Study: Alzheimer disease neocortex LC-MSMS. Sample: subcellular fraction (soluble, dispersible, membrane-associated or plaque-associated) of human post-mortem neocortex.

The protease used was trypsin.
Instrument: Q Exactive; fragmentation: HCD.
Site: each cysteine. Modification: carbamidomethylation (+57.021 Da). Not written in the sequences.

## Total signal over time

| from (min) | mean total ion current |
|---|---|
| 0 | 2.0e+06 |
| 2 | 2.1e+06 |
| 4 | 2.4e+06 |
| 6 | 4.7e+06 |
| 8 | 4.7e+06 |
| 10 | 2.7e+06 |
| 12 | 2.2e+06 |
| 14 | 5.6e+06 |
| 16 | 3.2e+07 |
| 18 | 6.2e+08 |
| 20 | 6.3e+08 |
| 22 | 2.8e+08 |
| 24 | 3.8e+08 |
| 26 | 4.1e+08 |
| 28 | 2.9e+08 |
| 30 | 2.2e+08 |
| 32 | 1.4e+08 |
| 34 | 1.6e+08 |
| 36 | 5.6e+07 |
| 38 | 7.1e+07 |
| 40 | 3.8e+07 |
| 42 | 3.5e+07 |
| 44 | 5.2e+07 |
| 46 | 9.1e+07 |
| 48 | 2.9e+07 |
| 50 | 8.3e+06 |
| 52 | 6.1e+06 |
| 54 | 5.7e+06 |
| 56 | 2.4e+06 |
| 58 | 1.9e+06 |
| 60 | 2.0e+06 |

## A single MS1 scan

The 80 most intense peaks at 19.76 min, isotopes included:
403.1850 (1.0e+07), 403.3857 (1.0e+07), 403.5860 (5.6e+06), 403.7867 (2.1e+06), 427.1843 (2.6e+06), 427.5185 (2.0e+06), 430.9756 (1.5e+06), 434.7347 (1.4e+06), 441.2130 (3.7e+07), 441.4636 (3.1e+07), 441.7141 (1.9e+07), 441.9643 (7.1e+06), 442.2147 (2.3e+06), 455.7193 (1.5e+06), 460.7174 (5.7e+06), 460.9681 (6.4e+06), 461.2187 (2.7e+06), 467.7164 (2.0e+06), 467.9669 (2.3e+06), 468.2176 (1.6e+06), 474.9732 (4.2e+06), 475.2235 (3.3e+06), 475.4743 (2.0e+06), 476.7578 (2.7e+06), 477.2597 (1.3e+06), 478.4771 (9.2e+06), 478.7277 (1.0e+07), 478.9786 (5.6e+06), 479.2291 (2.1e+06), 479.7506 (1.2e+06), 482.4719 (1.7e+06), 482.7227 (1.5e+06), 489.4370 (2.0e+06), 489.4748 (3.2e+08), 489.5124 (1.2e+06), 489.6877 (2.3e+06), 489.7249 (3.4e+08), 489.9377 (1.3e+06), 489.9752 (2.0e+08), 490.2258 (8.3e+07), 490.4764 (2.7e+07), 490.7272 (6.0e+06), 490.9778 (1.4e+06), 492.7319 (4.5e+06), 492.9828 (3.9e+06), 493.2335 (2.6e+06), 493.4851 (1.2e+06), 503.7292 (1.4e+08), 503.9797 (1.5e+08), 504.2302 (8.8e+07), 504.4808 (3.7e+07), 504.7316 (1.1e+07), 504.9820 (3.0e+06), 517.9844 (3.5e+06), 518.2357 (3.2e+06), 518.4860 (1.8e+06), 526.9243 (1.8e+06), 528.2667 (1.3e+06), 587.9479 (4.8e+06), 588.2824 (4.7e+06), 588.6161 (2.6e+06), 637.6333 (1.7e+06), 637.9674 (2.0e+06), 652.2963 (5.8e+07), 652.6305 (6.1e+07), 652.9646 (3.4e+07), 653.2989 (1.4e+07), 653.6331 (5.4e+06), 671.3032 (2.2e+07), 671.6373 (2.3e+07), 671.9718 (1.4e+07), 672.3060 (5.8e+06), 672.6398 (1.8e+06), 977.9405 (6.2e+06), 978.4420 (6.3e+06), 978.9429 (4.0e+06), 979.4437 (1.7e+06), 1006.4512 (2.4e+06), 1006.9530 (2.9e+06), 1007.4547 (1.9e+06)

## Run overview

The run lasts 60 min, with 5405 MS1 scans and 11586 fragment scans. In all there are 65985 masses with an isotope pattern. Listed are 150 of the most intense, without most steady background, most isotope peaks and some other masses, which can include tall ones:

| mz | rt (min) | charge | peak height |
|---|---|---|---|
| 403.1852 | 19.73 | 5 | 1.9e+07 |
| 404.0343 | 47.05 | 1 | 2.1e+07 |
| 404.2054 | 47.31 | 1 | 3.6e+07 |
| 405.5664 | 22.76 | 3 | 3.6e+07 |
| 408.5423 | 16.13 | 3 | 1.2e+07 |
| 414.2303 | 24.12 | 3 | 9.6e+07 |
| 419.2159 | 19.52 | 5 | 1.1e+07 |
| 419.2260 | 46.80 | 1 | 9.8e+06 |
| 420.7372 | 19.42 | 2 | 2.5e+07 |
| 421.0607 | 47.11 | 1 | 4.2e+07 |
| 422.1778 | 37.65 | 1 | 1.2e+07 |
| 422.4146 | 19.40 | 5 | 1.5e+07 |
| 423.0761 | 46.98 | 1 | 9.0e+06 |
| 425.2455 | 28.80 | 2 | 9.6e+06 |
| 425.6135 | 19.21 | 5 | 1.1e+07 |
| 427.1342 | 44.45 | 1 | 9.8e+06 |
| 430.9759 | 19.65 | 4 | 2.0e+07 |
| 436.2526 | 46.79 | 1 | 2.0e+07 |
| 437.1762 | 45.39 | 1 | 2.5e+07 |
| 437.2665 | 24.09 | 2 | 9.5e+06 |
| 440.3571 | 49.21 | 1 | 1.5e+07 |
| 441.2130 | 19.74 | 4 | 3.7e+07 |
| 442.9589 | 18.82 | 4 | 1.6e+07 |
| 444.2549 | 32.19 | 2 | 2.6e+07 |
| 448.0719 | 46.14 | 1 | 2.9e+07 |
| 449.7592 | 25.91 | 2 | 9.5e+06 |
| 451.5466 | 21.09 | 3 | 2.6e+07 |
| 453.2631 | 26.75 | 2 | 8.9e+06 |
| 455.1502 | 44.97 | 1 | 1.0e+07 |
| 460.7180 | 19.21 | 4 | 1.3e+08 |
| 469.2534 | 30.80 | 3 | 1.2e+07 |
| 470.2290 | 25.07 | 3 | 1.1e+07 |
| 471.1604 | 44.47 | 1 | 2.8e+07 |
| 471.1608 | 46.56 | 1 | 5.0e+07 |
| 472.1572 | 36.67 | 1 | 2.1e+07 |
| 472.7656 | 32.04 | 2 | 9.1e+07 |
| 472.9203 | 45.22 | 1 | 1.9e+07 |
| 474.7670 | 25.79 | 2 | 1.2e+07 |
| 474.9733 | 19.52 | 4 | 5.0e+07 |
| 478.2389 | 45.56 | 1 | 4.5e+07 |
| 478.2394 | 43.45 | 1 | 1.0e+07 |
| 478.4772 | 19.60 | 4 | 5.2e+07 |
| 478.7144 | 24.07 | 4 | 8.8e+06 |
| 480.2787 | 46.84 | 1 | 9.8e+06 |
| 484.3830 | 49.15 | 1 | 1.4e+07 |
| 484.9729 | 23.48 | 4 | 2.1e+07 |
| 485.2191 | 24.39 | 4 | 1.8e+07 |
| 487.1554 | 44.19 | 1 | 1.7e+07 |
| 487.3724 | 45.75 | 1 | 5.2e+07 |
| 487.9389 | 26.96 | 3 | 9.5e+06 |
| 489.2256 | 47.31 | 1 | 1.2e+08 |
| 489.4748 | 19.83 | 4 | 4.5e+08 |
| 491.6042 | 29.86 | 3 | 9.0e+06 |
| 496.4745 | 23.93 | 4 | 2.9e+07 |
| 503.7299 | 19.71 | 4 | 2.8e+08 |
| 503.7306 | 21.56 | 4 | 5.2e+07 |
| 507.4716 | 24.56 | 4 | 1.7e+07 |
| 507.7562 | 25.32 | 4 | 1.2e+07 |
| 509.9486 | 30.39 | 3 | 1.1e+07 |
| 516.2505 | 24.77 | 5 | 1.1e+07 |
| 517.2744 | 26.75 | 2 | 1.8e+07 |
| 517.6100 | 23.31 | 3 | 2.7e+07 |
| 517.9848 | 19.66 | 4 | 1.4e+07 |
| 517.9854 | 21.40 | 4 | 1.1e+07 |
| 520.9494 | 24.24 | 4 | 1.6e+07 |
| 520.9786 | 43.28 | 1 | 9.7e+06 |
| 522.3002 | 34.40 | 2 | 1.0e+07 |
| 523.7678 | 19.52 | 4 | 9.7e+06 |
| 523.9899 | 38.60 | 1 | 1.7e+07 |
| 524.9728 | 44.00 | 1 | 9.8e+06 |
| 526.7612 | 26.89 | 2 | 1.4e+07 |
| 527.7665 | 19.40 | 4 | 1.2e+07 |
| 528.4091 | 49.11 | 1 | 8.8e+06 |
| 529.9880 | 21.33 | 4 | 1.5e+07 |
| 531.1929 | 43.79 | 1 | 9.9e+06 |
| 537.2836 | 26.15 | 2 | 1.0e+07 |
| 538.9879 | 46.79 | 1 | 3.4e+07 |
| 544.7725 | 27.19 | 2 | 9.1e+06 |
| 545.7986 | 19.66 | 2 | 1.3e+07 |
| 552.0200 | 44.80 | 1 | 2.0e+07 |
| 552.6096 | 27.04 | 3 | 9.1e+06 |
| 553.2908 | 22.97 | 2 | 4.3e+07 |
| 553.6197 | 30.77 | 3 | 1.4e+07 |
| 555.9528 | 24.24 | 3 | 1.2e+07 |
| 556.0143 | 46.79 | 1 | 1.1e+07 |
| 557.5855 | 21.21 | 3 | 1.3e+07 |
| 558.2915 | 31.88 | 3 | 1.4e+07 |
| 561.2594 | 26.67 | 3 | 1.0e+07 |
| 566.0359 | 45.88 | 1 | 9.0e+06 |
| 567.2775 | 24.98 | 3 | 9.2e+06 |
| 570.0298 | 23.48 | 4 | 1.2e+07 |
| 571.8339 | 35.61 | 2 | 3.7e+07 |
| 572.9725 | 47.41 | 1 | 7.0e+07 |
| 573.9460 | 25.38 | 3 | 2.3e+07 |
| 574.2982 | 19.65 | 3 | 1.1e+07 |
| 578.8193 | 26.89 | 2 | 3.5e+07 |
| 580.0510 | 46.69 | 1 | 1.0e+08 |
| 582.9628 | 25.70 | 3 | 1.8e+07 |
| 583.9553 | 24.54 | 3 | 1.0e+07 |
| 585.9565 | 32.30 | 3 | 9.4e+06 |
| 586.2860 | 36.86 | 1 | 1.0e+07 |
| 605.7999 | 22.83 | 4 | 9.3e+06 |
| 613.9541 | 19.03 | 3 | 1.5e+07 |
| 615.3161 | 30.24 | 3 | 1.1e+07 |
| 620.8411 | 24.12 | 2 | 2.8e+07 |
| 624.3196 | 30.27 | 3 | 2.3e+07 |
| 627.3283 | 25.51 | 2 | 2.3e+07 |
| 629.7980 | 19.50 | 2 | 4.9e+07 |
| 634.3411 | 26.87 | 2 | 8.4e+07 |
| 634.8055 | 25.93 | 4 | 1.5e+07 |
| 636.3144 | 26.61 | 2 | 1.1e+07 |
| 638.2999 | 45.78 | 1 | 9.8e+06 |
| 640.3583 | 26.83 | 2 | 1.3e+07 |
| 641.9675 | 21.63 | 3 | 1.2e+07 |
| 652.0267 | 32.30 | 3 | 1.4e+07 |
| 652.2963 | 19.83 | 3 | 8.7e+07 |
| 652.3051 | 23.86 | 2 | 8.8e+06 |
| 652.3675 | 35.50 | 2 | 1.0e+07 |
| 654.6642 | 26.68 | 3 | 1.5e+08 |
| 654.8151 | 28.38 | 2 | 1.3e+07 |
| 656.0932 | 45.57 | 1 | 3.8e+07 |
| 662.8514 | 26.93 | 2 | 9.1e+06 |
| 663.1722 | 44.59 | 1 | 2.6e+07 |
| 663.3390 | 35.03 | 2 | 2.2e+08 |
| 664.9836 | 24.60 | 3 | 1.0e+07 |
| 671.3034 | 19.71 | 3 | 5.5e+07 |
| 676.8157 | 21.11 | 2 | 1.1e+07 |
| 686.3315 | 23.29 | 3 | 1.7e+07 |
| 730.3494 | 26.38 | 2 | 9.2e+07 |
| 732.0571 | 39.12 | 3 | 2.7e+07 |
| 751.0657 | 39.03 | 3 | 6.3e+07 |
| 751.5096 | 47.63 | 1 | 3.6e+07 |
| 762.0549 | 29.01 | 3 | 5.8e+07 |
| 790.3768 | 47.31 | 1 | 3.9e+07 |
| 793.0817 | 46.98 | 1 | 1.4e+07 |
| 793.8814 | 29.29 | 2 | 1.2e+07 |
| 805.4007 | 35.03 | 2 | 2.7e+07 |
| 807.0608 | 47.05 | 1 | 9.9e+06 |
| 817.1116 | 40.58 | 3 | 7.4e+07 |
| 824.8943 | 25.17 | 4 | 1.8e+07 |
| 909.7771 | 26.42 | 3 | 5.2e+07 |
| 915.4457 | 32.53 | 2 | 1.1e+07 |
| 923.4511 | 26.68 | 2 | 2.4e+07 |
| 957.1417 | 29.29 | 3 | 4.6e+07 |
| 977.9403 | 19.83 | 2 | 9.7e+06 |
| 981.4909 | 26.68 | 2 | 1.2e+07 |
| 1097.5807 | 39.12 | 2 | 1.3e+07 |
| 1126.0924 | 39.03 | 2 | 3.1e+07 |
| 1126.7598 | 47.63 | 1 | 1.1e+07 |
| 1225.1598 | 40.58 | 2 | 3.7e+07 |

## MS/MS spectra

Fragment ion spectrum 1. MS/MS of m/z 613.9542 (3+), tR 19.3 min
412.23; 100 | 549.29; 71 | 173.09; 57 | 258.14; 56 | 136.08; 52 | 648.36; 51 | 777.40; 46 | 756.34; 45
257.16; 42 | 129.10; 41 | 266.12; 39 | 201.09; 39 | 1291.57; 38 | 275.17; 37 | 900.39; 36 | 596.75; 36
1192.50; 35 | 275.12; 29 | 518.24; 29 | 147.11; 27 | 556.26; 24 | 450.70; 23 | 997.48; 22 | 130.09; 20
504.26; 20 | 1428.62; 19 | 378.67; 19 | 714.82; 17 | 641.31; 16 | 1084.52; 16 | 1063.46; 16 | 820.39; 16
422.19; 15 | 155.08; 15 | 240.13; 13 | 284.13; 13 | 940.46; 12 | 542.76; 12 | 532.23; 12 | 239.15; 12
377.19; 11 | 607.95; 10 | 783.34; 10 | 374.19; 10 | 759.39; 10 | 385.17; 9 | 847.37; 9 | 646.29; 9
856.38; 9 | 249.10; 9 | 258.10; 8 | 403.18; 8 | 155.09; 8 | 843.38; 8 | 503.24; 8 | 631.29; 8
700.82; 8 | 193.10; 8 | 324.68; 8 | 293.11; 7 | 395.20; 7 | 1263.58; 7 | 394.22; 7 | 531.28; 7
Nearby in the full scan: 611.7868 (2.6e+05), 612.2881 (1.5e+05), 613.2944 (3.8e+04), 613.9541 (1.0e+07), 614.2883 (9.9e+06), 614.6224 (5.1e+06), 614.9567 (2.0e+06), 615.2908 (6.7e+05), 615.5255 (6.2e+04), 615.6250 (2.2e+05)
Fragment matches: y1-H2O (129.10); y1-NH3 (130.09); imm. Y (136.08); y1 (147.11); a2 (173.09); b2 (201.09); y2-H2O (257.16); y2-NH3 (258.14); int(HQ) (266.12); int(HH) (275.12); y2 (275.17); int(YE) (293.11); y5 2+ (324.68); int(VHH) (374.19); b6 2+ (378.67); y3-H2O (394.22); y3-NH3 (395.20); int(HHQ) (403.18); y3 (412.23); b7 2+ (422.19); b8 2+ (450.70); int(EVHH) (503.24); b4 (504.26); b9 2+ (532.23); y9 2+ (542.76); y4 (549.29); int(FRHD) (556.26); b10 2+ (596.75); prec-H2O 3+ (607.95); b5 (641.31); b11 2+ (646.29); y5 (648.36); b12 2+ (714.82); b6 (756.34); y6-H2O (759.39); y6 (777.40); b13 2+ (783.34); y13 2+ (820.39); b7 (843.38); b14 2+ (847.37); b8 (900.39); y7 (940.46); y8 (997.48); b9 (1063.46); y9 (1084.52); b10 (1192.50); a11 (1263.58); b11 (1291.57); b12 (1428.62)
Proposed peptide: AEFRHDSGYEVHHQK, very strong

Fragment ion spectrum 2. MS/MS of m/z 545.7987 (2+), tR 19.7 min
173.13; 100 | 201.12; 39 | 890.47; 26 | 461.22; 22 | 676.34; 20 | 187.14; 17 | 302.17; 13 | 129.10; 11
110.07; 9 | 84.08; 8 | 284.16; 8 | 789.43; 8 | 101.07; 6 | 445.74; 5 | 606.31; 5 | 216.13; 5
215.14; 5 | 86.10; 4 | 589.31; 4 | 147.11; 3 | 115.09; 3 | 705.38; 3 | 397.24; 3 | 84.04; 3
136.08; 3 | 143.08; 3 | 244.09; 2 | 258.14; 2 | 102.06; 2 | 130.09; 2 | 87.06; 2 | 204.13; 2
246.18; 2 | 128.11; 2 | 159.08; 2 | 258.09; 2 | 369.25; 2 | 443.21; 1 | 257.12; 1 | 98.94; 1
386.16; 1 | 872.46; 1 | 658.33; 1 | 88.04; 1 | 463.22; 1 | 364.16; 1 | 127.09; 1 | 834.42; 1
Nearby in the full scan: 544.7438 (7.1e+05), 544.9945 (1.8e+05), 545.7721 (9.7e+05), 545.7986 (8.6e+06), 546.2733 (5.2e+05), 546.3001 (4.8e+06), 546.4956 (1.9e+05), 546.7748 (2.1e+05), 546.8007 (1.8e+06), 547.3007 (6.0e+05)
Fragment matches: imm. K-NH3 (84.08); imm. L/I (86.10); y1-H2O (129.10); y1-NH3 (130.09); y1 (147.11); a2 (173.13); int(TI-CO) (187.14); b2 (201.12); y2 (204.13); int(TI) (215.14); int(SK) (216.13); int(PC) (258.09); b3-H2O (284.16); b3 (302.17); y3 (364.16); b4-H2O (397.24); y4-H2O (443.21); y8 2+ (445.74); y4 (461.22); y5 (589.31); y6-H2O (658.33); y6 (676.34); y7 (789.43); y8-H2O (872.46); y8 (890.47)
Proposed peptide: TVTISKPCGK, very strong

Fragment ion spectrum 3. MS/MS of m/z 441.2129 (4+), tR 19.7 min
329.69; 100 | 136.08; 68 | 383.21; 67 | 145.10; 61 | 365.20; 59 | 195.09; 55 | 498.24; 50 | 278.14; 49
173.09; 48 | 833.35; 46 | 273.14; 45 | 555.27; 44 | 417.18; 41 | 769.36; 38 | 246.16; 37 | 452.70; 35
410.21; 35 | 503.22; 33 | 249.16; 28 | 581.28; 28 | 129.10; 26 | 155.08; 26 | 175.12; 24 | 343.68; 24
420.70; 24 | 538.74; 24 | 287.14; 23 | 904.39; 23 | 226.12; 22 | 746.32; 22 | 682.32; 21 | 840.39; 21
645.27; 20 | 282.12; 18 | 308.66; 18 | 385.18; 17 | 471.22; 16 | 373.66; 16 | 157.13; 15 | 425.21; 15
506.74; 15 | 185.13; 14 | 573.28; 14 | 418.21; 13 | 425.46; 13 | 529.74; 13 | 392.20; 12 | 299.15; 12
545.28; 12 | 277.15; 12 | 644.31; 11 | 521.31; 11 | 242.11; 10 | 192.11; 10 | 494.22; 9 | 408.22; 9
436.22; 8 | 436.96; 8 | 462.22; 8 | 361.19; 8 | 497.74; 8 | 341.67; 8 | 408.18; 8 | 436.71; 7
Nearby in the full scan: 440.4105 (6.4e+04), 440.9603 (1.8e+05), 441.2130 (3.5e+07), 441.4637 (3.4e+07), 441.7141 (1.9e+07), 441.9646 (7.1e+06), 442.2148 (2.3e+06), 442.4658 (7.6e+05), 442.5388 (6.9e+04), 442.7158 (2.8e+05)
Fragment matches: imm. Y (136.08); int(AT-CO) (145.10); int(AT-H2O) (155.08); int(LA-CO) (157.13); int(AT) (173.09); y1 (175.12); int(LA) (185.13); y3 2+ (192.11); b2 (195.09); y2 (246.16); int(YL-CO) (249.16); int(YL) (277.15); b5-H2O 2+ (278.14); b3 (282.12); b5 2+ (287.14); y6-CH4SO 2+ (341.67); b6 2+ (343.68); y3-H2O (365.20); y6 2+ (373.66); y3 (383.21); y7-CH4SO 2+ (385.18); b4-H2O (392.20); y7-H2O 2+ (408.18); b4 (410.21); y7 2+ (417.18); prec-CH4SO 4+ (425.21); prec-CH4SO 4+ M+1 (425.46); int(GSKY) (436.22); prec-H2O 4+ (436.71); prec-NH3 4+ (436.96); y8 2+ (452.70); y9-CH4SO 2+ (471.22); y9-H2O 2+ (494.22); y4 (498.24); y9 2+ (503.22); y10-CH4SO 2+ (506.74); y10-H2O 2+ (529.74); y10 2+ (538.74); a5 (545.28); b5-H2O (555.27); b5 (573.28); y5-CH4SO (581.28); y5 (645.27); y6-CH4SO (682.32); y6 (746.32); y7-CH4SO (769.36); y7 (833.35); y8-CH4SO (840.39); y8 (904.39)
Proposed peptide: HGSKYLATASTM(ox)DHAR, very strong

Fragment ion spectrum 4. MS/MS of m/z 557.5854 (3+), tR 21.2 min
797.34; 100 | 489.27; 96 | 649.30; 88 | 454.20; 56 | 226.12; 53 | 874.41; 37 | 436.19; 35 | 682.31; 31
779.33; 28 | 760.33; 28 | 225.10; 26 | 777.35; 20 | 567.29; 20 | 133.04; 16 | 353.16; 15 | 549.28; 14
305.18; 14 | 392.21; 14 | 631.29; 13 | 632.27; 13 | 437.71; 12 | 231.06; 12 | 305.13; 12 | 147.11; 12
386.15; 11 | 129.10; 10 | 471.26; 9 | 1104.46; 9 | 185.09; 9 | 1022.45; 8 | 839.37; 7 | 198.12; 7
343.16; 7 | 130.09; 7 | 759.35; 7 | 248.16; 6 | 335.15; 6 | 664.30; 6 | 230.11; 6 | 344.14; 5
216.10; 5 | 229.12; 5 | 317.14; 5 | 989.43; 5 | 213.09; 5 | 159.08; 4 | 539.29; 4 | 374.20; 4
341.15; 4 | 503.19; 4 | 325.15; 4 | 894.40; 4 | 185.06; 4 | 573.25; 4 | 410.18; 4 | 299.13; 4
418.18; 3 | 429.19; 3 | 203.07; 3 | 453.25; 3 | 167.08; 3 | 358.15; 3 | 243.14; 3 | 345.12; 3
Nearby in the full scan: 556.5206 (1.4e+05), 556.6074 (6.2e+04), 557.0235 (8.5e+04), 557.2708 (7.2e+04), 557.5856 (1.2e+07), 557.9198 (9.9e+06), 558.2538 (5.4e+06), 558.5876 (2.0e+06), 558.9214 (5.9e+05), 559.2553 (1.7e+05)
Fragment matches: y1-H2O (129.10); y1-NH3 (130.09); imm. C(cam) (133.04); y1 (147.11); int(GT) (159.08); int(PS-H2O) (167.08); int(PS) (185.09); int(PQ-CO) (198.12); int(DD-CO) (203.07); int(DP) (213.09); int(SQ) (216.10); b2 (225.10); int(PQ) (226.12); int(ID) (229.12); int(QT) (230.11); int(DD) (231.06); y2 (248.16); int(SQT-H2O) (299.13); y3 (305.18); int(SQT) (317.14); y6 2+ (325.15); b3-H2O (335.15); int(PSGT) (343.16); b3 (353.16); y4-H2O (374.20); int(PQC) (386.15); y4 (392.21); y8-NH3 2+ (429.19); b4-H2O (436.19); y8 2+ (437.71); b4 (454.20); y5-H2O (471.26); y5 (489.27); a5 (539.29); b5-H2O (549.28); b5 (567.29); y6-H2O (631.29); y6-NH3 (632.27); y6 (649.30); b6-H2O (664.30); b6 (682.31); y7-H2O (759.35); y7-NH3 (760.33); y7 (777.35); b7-H2O (779.33); b7 (797.34); y8 (874.41); b8 (894.40); y9 (989.43); b9 (1022.45); y10 (1104.46)
Proposed peptide: HSQTIDDPQCPSGTK, very strong

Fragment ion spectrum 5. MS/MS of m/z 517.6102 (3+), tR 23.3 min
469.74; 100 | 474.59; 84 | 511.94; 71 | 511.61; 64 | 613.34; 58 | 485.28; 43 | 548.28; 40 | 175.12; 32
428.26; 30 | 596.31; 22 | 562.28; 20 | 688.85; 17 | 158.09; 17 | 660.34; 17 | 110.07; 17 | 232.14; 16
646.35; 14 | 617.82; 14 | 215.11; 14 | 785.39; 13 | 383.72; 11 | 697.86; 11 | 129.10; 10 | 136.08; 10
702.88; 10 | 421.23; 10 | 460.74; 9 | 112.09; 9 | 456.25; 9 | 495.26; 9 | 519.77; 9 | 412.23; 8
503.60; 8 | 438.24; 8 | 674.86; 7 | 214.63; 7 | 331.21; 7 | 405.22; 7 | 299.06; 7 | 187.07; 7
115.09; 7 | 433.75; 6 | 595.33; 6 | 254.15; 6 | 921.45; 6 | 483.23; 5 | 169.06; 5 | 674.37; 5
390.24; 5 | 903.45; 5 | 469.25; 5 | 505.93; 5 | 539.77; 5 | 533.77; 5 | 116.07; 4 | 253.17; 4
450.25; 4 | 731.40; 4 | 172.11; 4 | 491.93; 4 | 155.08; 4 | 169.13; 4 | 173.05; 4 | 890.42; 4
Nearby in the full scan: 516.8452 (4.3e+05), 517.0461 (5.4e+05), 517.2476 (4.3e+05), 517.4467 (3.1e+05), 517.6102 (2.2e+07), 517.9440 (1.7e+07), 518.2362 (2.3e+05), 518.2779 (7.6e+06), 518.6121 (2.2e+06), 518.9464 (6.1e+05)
Fragment matches: imm. R-NH3 (112.09); int(GP) (155.08); y1-NH3 (158.09); b2-H2O (169.06); int(GD) (173.05); y1 (175.12); b2 (187.07); y4 2+ (214.63); y2-NH3 (215.11); y2 (232.14); int(GPV) (254.15); y3 (331.21); b7 2+ (383.72); b8 2+ (412.23); y4 (428.26); b4-H2O (438.24); b4 (456.25); b9-H2O 2+ (460.74); b9 2+ (469.74); y14 3+ (474.59); y5 (485.28); b5-H2O (495.26); prec-H2O 3+ (511.61); prec-NH3 3+ (511.94); y10 2+ (519.77); b10 2+ (533.77); y11-NH3 2+ (539.77); y11 2+ (548.28); b11 2+ (562.28); y6-NH3 (596.31); y6 (613.34); y12-NH3 2+ (617.82); b13 2+ (660.34); y13-NH3 2+ (674.37); b14 2+ (688.85); y14-NH3 2+ (702.88); y8 (785.39); b9-NH3 (921.45)
Proposed peptide: EGLRGPRGDQGPVGR, very strong

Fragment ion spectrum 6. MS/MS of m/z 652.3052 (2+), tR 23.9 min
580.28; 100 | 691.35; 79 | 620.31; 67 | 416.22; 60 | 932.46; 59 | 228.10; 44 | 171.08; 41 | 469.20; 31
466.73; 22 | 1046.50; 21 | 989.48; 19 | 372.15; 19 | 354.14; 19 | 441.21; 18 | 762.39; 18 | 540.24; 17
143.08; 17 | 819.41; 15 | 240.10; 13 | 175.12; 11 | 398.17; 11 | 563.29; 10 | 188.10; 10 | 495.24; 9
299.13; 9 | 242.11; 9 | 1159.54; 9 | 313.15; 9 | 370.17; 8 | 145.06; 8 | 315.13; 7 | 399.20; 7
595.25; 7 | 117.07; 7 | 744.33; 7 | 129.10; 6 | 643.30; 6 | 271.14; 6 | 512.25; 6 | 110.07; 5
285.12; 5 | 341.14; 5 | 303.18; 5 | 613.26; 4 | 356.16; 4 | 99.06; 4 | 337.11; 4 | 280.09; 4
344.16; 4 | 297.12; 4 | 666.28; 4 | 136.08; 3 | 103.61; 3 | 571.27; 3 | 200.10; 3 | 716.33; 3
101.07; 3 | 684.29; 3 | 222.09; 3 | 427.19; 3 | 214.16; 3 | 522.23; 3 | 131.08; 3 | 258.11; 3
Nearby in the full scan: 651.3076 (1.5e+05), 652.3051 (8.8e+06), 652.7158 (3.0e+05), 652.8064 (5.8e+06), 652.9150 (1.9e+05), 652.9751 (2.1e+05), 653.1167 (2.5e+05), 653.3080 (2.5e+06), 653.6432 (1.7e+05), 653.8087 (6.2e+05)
Fragment matches: a2 (117.07); int(AA) (143.08); b2 (145.06); int(P(ox)G) (171.08); y1 (175.12); int(GAA) (200.10); int(P(ox)GG) (228.10); b3-H2O (240.10); int(P(ox)GA) (242.11); b3 (258.11); int(GGP(ox)G) (285.12); b4-H2O (297.12); int(GP(ox)GA) (299.13); y3 (303.18); int(P(ox)GAA) (313.15); b4 (315.13); int(P(ox)GGP(ox)) (341.14); a5 (344.16); b5-H2O (354.14); int(P(ox)GAAG) (370.17); b5 (372.15); int(P(ox)GGP(ox)G) (398.17); y4-NH3 (399.20); y4 (416.22); y10 2+ (466.73); int(P(ox)GGP(ox)GA) (469.20); y11 2+ (495.24); y5 (563.29); y13 2+ (580.28); b8-H2O (595.25); b8 (613.26); y6 (620.31); prec-H2O 2+ (643.30); b9-H2O (666.28); b9 (684.29); y7 (691.35); y8 (762.39); y9 (819.41); y10 (932.46); y11 (989.48); y12 (1046.50); y13 (1159.54)
Proposed peptide: GSP(ox)GGP(ox)GAAGFP(ox)GAR, moderate

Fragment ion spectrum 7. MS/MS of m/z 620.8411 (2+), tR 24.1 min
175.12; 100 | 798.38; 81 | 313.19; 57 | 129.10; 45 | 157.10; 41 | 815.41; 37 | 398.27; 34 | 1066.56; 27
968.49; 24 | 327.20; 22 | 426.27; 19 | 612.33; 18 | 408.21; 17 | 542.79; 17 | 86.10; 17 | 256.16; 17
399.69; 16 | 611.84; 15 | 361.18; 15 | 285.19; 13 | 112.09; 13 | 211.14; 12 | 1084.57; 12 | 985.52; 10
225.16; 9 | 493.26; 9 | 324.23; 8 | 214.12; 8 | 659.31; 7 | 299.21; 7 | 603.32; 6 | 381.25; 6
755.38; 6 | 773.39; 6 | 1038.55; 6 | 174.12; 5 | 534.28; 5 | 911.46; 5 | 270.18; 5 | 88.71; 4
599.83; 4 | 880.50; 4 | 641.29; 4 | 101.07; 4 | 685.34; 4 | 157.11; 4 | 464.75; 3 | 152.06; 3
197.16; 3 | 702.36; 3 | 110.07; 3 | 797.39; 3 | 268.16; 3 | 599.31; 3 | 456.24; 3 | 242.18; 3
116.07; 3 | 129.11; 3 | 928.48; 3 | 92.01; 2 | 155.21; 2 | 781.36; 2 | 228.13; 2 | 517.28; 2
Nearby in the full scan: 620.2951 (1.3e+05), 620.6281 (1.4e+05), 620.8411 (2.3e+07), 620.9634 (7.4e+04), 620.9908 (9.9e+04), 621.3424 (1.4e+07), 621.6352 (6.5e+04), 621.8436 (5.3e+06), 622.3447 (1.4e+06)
Fragment matches: imm. L/I (86.10); imm. Q (101.07); imm. R-NH3 (112.09); a2 (129.10); imm. R (129.11); b2 (157.10); y1-H2O (157.11); y1 (175.12); b3 (256.16); int(VGL) (270.18); a4 (285.19); b4 (313.19); y3 (361.18); a5 (398.27); y7-NH3 2+ (399.69); y7 2+ (408.21); b5 (426.27); y8-NH3 2+ (456.24); y8 2+ (464.75); y9 2+ (493.26); y4 (517.28); y10-NH3 2+ (534.28); y10 2+ (542.79); prec-H2O 2+ (611.84); prec-NH3 2+ (612.33); int(P(ox)GQRGE) (641.29); y6-NH3 (685.34); y6 (702.36); y7-H2O (797.39); y7-NH3 (798.38); y7 (815.41); b9 (880.50); y8-NH3 (911.46); y9-NH3 (968.49); y9 (985.52); b11 (1066.56); y10 (1084.57)
Proposed peptide: GVVGLP(ox)GQRGER, strong

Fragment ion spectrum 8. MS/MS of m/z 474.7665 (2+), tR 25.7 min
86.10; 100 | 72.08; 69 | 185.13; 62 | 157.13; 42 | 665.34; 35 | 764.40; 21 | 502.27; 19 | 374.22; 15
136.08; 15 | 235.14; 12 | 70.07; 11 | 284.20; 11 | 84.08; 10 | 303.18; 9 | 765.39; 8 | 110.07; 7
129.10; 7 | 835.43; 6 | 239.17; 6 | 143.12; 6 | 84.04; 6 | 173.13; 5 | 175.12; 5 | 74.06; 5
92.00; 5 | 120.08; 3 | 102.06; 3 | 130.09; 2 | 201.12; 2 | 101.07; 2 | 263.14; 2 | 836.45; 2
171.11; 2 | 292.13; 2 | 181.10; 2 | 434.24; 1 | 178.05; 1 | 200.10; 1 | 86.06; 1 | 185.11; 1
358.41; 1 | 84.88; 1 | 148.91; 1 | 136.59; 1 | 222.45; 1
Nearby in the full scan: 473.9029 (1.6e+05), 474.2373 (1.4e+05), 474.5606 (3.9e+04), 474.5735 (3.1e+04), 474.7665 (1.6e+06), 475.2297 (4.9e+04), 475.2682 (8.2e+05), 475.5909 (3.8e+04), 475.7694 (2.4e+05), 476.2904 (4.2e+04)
Fragment matches: imm. V (72.08); imm. Q-NH3 (84.04); imm. L/I (86.10); imm. Q (101.07); imm. Y (136.08); int(AV-CO) (143.12); a2 (157.13); int(AV) (171.11); y1 (175.12); b2 (185.13); int(QA) (200.10); int(VY-CO) (235.14); int(VY) (263.14); b3 (284.20); int(YQ) (292.13); y3 (303.18); y4 (374.22); y5 (502.27); y6 (665.34); y7 (764.40); y8 (835.43)
Proposed peptide: LAVYQAGAR, very strong

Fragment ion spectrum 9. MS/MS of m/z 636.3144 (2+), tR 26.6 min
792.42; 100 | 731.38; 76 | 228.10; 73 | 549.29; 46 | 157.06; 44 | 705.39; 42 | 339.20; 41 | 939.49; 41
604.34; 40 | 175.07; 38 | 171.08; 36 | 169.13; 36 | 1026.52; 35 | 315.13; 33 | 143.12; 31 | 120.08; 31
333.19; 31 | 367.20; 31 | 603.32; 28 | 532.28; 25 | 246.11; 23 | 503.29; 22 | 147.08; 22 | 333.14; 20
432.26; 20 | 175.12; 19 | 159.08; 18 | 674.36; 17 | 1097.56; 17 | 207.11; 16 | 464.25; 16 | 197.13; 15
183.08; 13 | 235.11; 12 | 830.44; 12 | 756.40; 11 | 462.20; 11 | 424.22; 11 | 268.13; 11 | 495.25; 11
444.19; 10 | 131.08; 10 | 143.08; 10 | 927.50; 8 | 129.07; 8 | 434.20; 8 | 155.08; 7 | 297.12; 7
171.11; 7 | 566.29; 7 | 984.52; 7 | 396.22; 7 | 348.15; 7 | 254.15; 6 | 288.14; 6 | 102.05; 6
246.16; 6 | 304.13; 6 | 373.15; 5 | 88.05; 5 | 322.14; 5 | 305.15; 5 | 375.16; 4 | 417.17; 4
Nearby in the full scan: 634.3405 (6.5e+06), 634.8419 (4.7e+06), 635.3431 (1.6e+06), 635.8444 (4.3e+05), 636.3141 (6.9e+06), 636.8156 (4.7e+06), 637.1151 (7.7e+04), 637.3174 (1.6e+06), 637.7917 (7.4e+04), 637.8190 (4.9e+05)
Fragment matches: imm. F (120.08); int(SA-CO) (131.08); int(AV-CO) (143.12); a2 (147.08); b2-H2O (157.06); int(SA) (159.08); int(AV) (171.11); b2 (175.07); y1 (175.12); int(SF-CO) (207.11); b3-H2O (228.10); int(SF) (235.11); b3 (246.11); y2 (246.16); int(SFS-H2O) (304.13); a4 (305.15); b4-H2O (315.13); int(SFS) (322.14); b4 (333.14); y3 (333.19); y4 (432.26); b5-H2O (462.20); y5 (503.29); y6 (604.34); y7 (705.39); y8 (792.42); y9 (939.49); y10 (1026.52); y11 (1097.56)
Proposed peptide: SSASFSTTAVSAR, very strong

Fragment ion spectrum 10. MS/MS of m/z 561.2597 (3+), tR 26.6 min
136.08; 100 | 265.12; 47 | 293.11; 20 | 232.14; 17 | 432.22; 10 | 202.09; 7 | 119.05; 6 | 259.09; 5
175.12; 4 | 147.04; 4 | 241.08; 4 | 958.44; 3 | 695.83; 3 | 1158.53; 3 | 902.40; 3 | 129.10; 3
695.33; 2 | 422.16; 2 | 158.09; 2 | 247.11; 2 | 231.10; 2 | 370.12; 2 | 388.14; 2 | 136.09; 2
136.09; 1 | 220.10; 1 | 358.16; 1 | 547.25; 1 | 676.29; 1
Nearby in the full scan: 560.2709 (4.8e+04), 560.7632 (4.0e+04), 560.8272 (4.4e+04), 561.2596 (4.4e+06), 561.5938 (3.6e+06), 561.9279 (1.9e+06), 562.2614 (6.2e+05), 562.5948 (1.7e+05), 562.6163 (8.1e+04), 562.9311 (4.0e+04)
Fragment matches: imm. Y (136.08); y1-NH3 (158.09); y1 (175.12); int(EE-CO) (231.10); y2 (232.14); int(EE-H2O) (241.08); int(EE) (259.09); a2 (265.12); b2 (293.11); int(EEV) (358.16); int(EEE-H2O) (370.12); int(EEE) (388.14); b3 (422.16); y4 (432.22); y5 (547.25); y6 (676.29); y12 2+ (695.33); y8-NH3 (902.40)
Proposed peptide: YEEEVLSREDAEGR, very strong

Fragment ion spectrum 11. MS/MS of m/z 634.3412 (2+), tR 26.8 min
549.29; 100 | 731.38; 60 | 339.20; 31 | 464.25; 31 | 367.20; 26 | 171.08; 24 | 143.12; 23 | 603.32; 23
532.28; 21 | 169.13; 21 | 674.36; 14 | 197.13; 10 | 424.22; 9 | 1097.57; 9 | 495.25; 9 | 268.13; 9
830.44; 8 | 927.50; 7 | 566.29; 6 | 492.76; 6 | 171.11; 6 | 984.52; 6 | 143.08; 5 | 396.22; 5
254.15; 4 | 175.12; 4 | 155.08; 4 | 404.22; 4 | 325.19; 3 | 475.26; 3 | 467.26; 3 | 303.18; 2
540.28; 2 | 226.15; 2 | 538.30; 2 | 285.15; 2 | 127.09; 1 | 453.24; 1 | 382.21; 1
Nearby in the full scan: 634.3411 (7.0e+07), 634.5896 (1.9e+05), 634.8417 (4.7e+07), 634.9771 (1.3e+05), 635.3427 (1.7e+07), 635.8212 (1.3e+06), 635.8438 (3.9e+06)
Fragment matches: y1 (175.12); b3 (339.20); y5 (603.32); y6 (674.36)
Proposed peptide: QLPPSAATVNNR, strong

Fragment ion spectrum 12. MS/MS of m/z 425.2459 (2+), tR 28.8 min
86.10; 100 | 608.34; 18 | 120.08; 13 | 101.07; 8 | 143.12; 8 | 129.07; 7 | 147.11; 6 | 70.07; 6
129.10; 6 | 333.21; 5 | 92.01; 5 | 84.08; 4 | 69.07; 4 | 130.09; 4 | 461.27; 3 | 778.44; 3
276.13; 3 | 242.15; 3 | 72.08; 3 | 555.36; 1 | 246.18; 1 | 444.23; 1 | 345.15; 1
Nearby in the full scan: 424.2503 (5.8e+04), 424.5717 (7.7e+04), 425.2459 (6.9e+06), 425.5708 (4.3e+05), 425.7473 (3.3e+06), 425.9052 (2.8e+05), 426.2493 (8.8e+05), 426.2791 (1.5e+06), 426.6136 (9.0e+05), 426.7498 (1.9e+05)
Fragment matches: imm. V (72.08); imm. K-NH3 (84.08); imm. L/I (86.10); a2 (101.07); imm. F (120.08); b2 (129.07); y1-H2O (129.10); y1-NH3 (130.09); y1 (147.11); b3 (242.15); y2 (246.18); int(FQ) (276.13); y3 (333.21); y4 (461.27); y5 (608.34); y7 (778.44)
Proposed peptide: AGIFQSVK, very strong

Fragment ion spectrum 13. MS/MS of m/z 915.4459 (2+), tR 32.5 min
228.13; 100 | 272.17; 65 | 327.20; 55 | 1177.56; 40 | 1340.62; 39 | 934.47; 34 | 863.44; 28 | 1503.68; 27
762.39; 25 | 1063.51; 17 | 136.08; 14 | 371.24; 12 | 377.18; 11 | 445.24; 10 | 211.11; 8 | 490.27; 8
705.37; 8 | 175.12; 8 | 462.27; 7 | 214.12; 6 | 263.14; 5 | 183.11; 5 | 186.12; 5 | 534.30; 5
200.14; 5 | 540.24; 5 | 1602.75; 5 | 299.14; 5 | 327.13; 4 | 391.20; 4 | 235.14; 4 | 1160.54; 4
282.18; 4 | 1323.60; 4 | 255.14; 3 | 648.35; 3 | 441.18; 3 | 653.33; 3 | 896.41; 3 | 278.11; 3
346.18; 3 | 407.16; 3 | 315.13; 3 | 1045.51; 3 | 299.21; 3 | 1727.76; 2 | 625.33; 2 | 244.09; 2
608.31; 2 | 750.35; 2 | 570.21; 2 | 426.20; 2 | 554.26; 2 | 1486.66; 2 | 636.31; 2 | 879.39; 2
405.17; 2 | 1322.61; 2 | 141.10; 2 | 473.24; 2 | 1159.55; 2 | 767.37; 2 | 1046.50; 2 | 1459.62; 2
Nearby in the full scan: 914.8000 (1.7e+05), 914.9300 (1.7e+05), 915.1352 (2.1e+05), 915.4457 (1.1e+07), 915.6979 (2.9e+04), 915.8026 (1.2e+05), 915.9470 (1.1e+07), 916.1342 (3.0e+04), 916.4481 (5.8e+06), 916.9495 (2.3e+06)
Fragment matches: imm. Y (136.08); y1 (175.12); int(NV-CO) (186.12); a2 (200.14); b2-NH3 (211.11); int(NV) (214.12); b2 (228.13); int(VY-CO) (235.14); int(NE) (244.09); y2-NH3 (255.14); int(VY) (263.14); y2 (272.17); int(YN) (278.11); int(YY-CO) (299.14); a3 (299.21); int(NEA) (315.13); int(YY) (327.13); b3 (327.20); y3 (371.24); int(NVY) (377.18); int(YNE) (407.16); int(VYY) (426.20); int(YYN) (441.18); a4 (462.27); b4-NH3 (473.24); b4 (490.27); y4 (534.30); int(NVYY) (540.24); a5 (625.33); y5 (648.35); b5 (653.33); y6 (705.37); b6-NH3 (750.35); y7 (762.39); b6 (767.37); y8 (863.44); b7-NH3 (879.39); b7 (896.41); y9 (934.47); y10-H2O (1045.51); y10-NH3 (1046.50); y10 (1063.51); y11-H2O (1159.55); y11-NH3 (1160.54); y11 (1177.56); y12-H2O (1322.61); y12-NH3 (1323.60); y12 (1340.62); y13-NH3 (1486.66); y13 (1503.68); y14 (1602.75)
Proposed peptide: INVYYNEATGGNYVPR, very strong

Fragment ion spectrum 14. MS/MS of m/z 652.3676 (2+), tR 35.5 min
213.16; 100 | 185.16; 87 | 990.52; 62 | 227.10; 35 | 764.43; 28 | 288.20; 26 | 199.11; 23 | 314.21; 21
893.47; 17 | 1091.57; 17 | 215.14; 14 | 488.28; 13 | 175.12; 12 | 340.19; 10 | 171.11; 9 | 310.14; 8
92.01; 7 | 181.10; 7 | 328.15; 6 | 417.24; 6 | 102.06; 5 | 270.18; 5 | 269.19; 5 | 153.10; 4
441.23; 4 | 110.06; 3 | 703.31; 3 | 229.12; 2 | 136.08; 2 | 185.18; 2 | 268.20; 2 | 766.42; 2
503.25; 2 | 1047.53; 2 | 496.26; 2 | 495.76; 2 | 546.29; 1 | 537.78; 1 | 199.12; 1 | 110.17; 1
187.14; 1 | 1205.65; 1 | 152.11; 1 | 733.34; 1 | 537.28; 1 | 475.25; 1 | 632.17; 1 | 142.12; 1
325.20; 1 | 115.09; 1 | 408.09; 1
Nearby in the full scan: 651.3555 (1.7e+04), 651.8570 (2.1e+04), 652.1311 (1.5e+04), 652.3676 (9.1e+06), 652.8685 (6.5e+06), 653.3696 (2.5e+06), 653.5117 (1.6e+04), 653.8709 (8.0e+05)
Fragment matches: imm. E (102.06); imm. Y (136.08); int(TP-CO) (171.11); y1 (175.12); int(TP-H2O) (181.10); a2 (185.16); int(LT-CO) (187.14); int(TP) (199.11); b2 (213.16); int(LT) (215.14); int(PE) (227.10); y2 (288.20); int(TPE-H2O) (310.14); b3 (314.21); int(TPE) (328.15); int(PEL) (340.19); y3 (417.24); int(LTPE) (441.23); y4 (488.28); y8 2+ (495.76); y8 2+ M+1 (496.26); int(PELY) (503.25); y9 2+ (546.29); y6 (764.43); y7 (893.47); y8 (990.52); y9 (1091.57)
Proposed peptide: VLTPELYAELR, very strong

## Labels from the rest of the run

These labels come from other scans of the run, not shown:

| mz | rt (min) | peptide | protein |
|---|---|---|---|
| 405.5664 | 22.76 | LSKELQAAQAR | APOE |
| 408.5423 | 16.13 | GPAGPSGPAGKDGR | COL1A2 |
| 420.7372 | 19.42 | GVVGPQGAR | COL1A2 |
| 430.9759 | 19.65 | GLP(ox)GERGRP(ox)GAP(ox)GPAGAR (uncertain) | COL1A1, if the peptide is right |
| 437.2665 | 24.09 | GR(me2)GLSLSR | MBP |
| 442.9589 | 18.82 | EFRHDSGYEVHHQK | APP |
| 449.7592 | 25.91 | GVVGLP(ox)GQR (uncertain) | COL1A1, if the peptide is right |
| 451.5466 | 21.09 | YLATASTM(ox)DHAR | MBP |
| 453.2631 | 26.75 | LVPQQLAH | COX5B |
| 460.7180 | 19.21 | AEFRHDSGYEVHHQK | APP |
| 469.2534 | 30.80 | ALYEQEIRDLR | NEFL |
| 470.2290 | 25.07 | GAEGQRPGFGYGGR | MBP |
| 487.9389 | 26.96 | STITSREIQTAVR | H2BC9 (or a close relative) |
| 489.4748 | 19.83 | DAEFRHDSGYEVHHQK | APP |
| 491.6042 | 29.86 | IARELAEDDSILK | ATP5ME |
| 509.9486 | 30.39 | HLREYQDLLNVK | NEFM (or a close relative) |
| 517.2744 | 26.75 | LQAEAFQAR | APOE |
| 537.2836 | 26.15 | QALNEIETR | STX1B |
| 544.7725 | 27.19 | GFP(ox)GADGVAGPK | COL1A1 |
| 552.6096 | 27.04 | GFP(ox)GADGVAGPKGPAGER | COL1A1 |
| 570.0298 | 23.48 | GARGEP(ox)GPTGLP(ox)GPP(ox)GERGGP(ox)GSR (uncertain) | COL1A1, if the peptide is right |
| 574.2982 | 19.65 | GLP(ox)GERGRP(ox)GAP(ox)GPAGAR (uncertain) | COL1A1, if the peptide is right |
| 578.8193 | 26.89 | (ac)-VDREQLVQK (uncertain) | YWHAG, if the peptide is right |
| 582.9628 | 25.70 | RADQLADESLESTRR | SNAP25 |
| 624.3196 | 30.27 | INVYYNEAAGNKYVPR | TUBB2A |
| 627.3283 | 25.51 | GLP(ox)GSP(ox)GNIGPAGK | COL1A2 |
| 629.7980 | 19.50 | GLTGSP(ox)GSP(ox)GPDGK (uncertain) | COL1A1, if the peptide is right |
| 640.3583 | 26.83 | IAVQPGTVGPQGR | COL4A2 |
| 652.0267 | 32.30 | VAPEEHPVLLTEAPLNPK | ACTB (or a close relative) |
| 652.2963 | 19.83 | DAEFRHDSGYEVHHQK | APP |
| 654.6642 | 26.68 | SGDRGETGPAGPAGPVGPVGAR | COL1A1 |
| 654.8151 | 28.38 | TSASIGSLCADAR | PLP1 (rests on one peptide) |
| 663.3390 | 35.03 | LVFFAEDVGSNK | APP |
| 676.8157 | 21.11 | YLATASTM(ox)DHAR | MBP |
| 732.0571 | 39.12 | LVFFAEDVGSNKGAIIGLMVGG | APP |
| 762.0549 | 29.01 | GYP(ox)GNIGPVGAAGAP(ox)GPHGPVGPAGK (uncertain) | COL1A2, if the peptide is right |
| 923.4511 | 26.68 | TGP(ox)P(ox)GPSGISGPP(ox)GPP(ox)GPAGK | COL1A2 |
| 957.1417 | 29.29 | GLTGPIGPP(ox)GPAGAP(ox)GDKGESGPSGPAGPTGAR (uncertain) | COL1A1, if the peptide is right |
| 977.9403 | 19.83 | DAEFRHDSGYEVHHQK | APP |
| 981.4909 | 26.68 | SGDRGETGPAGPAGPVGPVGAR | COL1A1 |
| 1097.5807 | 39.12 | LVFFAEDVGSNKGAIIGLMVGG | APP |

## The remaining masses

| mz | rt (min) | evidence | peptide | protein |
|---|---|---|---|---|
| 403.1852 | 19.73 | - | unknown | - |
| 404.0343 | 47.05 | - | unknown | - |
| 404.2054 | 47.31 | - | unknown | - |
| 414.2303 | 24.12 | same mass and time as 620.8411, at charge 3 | GVVGLP(ox)GQRGER | COL1A1 |
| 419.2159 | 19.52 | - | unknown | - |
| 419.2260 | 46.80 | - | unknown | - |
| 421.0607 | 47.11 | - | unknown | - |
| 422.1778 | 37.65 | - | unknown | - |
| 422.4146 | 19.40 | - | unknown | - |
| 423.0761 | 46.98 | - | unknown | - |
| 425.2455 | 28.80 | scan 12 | AGIFQSVK | COX6C |
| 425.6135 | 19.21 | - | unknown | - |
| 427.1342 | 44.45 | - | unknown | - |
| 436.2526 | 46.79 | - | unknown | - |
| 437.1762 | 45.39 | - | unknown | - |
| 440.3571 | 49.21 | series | probably a PEG-type polymer or detergent, in a series 44.026 Da apart in neutral mass | - |
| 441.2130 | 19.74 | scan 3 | HGSKYLATASTM(ox)DHAR | MBP |
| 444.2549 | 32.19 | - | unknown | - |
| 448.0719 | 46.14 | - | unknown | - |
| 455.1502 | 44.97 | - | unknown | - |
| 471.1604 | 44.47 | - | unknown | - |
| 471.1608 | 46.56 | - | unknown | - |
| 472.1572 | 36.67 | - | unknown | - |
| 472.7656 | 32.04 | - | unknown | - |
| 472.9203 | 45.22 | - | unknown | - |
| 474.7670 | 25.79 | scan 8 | LAVYQAGAR | APOE |
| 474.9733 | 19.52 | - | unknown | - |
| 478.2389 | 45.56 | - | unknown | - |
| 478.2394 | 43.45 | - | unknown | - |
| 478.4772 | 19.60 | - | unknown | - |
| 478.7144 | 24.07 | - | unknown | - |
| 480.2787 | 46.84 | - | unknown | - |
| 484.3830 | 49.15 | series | probably a PEG-type polymer or detergent, in a series 44.026 Da apart in neutral mass | - |
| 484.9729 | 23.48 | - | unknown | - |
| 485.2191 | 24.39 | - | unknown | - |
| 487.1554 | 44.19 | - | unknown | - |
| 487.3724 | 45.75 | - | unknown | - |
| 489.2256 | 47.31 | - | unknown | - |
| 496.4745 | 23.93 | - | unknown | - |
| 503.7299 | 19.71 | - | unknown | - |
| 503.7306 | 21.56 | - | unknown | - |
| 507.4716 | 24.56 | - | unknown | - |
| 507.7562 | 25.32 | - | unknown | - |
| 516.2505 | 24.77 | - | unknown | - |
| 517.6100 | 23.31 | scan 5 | EGLRGPRGDQGPVGR | COL1A2 |
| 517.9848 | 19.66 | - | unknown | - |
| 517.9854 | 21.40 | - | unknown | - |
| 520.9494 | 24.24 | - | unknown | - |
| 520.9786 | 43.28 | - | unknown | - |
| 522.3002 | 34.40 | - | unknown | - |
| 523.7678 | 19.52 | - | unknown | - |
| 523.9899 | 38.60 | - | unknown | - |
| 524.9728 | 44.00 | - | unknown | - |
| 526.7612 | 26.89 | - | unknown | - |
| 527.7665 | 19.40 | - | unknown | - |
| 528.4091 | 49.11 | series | probably a PEG-type polymer or detergent, in a series 44.026 Da apart in neutral mass | - |
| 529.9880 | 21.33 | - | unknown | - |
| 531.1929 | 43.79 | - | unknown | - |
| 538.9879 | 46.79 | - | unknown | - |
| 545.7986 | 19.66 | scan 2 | TVTISKPCGK | PTN |
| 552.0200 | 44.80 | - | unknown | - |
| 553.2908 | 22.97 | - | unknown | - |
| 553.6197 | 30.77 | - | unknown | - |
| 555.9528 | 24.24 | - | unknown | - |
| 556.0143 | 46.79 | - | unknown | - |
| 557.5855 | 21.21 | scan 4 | HSQTIDDPQCPSGTK | COL4A1 |
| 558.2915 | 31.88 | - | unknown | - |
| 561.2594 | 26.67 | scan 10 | YEEEVLSREDAEGR | NEFL |
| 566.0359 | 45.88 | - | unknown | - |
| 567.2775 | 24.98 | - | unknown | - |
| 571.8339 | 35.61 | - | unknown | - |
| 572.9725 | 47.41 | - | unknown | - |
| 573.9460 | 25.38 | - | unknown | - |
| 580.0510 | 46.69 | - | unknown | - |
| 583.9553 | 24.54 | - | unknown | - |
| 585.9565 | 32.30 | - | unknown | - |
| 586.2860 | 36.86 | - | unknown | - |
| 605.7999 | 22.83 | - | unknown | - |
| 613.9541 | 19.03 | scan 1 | AEFRHDSGYEVHHQK | APP |
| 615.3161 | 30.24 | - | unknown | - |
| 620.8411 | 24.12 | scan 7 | GVVGLP(ox)GQRGER | COL1A1 |
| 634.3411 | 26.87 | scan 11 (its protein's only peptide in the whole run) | QLPPSAATVNNR | SPATA20 (rests on one peptide) |
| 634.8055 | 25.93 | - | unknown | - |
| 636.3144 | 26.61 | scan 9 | SSASFSTTAVSAR | STXBP1 |
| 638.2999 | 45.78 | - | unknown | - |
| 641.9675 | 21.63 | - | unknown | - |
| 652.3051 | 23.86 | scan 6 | GSP(ox)GGP(ox)GAAGFP(ox)GAR (uncertain) | COL3A1, if the peptide is right |
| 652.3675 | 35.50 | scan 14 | VLTPELYAELR | CKB |
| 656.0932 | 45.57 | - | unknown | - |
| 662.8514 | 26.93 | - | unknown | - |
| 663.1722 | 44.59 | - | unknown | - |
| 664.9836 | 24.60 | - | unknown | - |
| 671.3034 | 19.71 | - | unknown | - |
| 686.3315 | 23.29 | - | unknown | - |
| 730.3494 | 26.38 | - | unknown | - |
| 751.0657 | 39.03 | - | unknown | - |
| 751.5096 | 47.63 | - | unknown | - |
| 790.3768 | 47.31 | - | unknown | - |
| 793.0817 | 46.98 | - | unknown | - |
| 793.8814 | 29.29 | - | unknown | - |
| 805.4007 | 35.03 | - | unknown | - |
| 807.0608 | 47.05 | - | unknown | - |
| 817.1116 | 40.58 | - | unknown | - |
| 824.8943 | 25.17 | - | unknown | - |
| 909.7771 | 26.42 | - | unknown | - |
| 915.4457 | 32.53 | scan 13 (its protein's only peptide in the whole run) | INVYYNEATGGNYVPR | TUBB4A (rests on one peptide) |
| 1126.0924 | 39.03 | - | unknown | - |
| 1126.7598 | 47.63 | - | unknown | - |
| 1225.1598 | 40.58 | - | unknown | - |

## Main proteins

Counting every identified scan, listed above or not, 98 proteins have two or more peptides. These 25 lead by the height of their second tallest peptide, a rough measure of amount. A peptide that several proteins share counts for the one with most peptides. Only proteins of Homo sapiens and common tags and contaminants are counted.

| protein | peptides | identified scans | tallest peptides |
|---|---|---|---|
| Amyloid-beta precursor protein (APP, P05067) | 7 | 63 | 4.5e+08 2.2e+08 1.3e+08 |
| Collagen alpha-1(I) chain (COL1A1, P02452) | 21 | 49 | 1.5e+08 9.6e+07 4.9e+07 |
| Collagen alpha-2(I) chain (COL1A2, P08123) | 19 | 51 | 5.8e+07 4.2e+07 2.7e+07 |
| Myelin basic protein (MBP, P02686) | 14 | 32 | 4.1e+07 3.7e+07 2.6e+07 |
| Actin, cytoplasmic 1 (ACTB, P60709) | 12 | 23 | 5.2e+07 2.7e+07 1.4e+07 |
| Histone H2B type 1-H (H2BC9, Q93079) (or a close relative) | 8 | 9 | 6.8e+07 1.9e+07 9.5e+06 |
| Apolipoprotein E (APOE, P02649) | 15 | 26 | 3.6e+07 1.8e+07 1.2e+07 |
| Collagen alpha-1(IV) chain (COL4A1, P02462) | 5 | 12 | 1.4e+07 1.3e+07 8.7e+06 |
| Neurofilament light polypeptide (NEFL, P07196) | 12 | 13 | 1.2e+07 1.0e+07 7.2e+06 |
| ATP synthase F(1) complex subunit alpha, mitochondrial (ATP5F1A, P25705) | 9 | 10 | 9.1e+06 8.4e+06 5.8e+06 |
| Vimentin (VIM, P08670) | 14 | 17 | 8.3e+06 7.9e+06 6.8e+06 |
| Syntaxin-1B (STX1B, P61266) | 5 | 6 | 1.0e+07 7.6e+06 2.3e+06 |
| Calmodulin-1 (CALM1, P0DP23) | 2 | 4 | 8.1e+06 7.5e+06 |
| Syntaxin-binding protein 1 (STXBP1, P61764) | 6 | 8 | 1.1e+07 7.0e+06 1.4e+06 |
| Neurofilament medium polypeptide (NEFM, P07197) | 15 | 16 | 1.1e+07 6.7e+06 4.5e+06 |
| Tubulin beta-3 chain (TUBB3, Q13509) | 7 | 12 | 7.0e+06 6.3e+06 5.7e+06 |
| Collagen alpha-2(IV) chain (COL4A2, P08572) | 5 | 8 | 1.3e+07 6.2e+06 4.5e+06 |
| Dihydropyrimidinase-related protein 2 (DPYSL2, Q16555) | 7 | 7 | 6.7e+06 6.0e+06 2.0e+06 |
| 14-3-3 protein gamma (YWHAG, P61981) | 5 | 6 | 3.5e+07 5.1e+06 2.0e+06 |
| Tubulin beta-2A chain (TUBB2A, Q13885) | 3 | 5 | 2.3e+07 4.6e+06 1.3e+06 |
| Synaptosomal-associated protein 25 (SNAP25, P60880) | 5 | 7 | 1.8e+07 4.4e+06 4.4e+06 |
| Tubulin beta-4B chain (TUBB4B, P68371) | 5 | 7 | 6.9e+06 4.1e+06 2.7e+06 |
| Cytochrome c oxidase subunit 5B, mitochondrial (COX5B, P10606) | 3 | 3 | 8.9e+06 4.0e+06 2.3e+06 |
| Alpha-crystallin B chain (CRYAB, P02511) | 2 | 3 | 5.5e+06 4.0e+06 |
| Versican core protein (VCAN, P13611) | 3 | 3 | 5.2e+06 3.9e+06 2.8e+06 |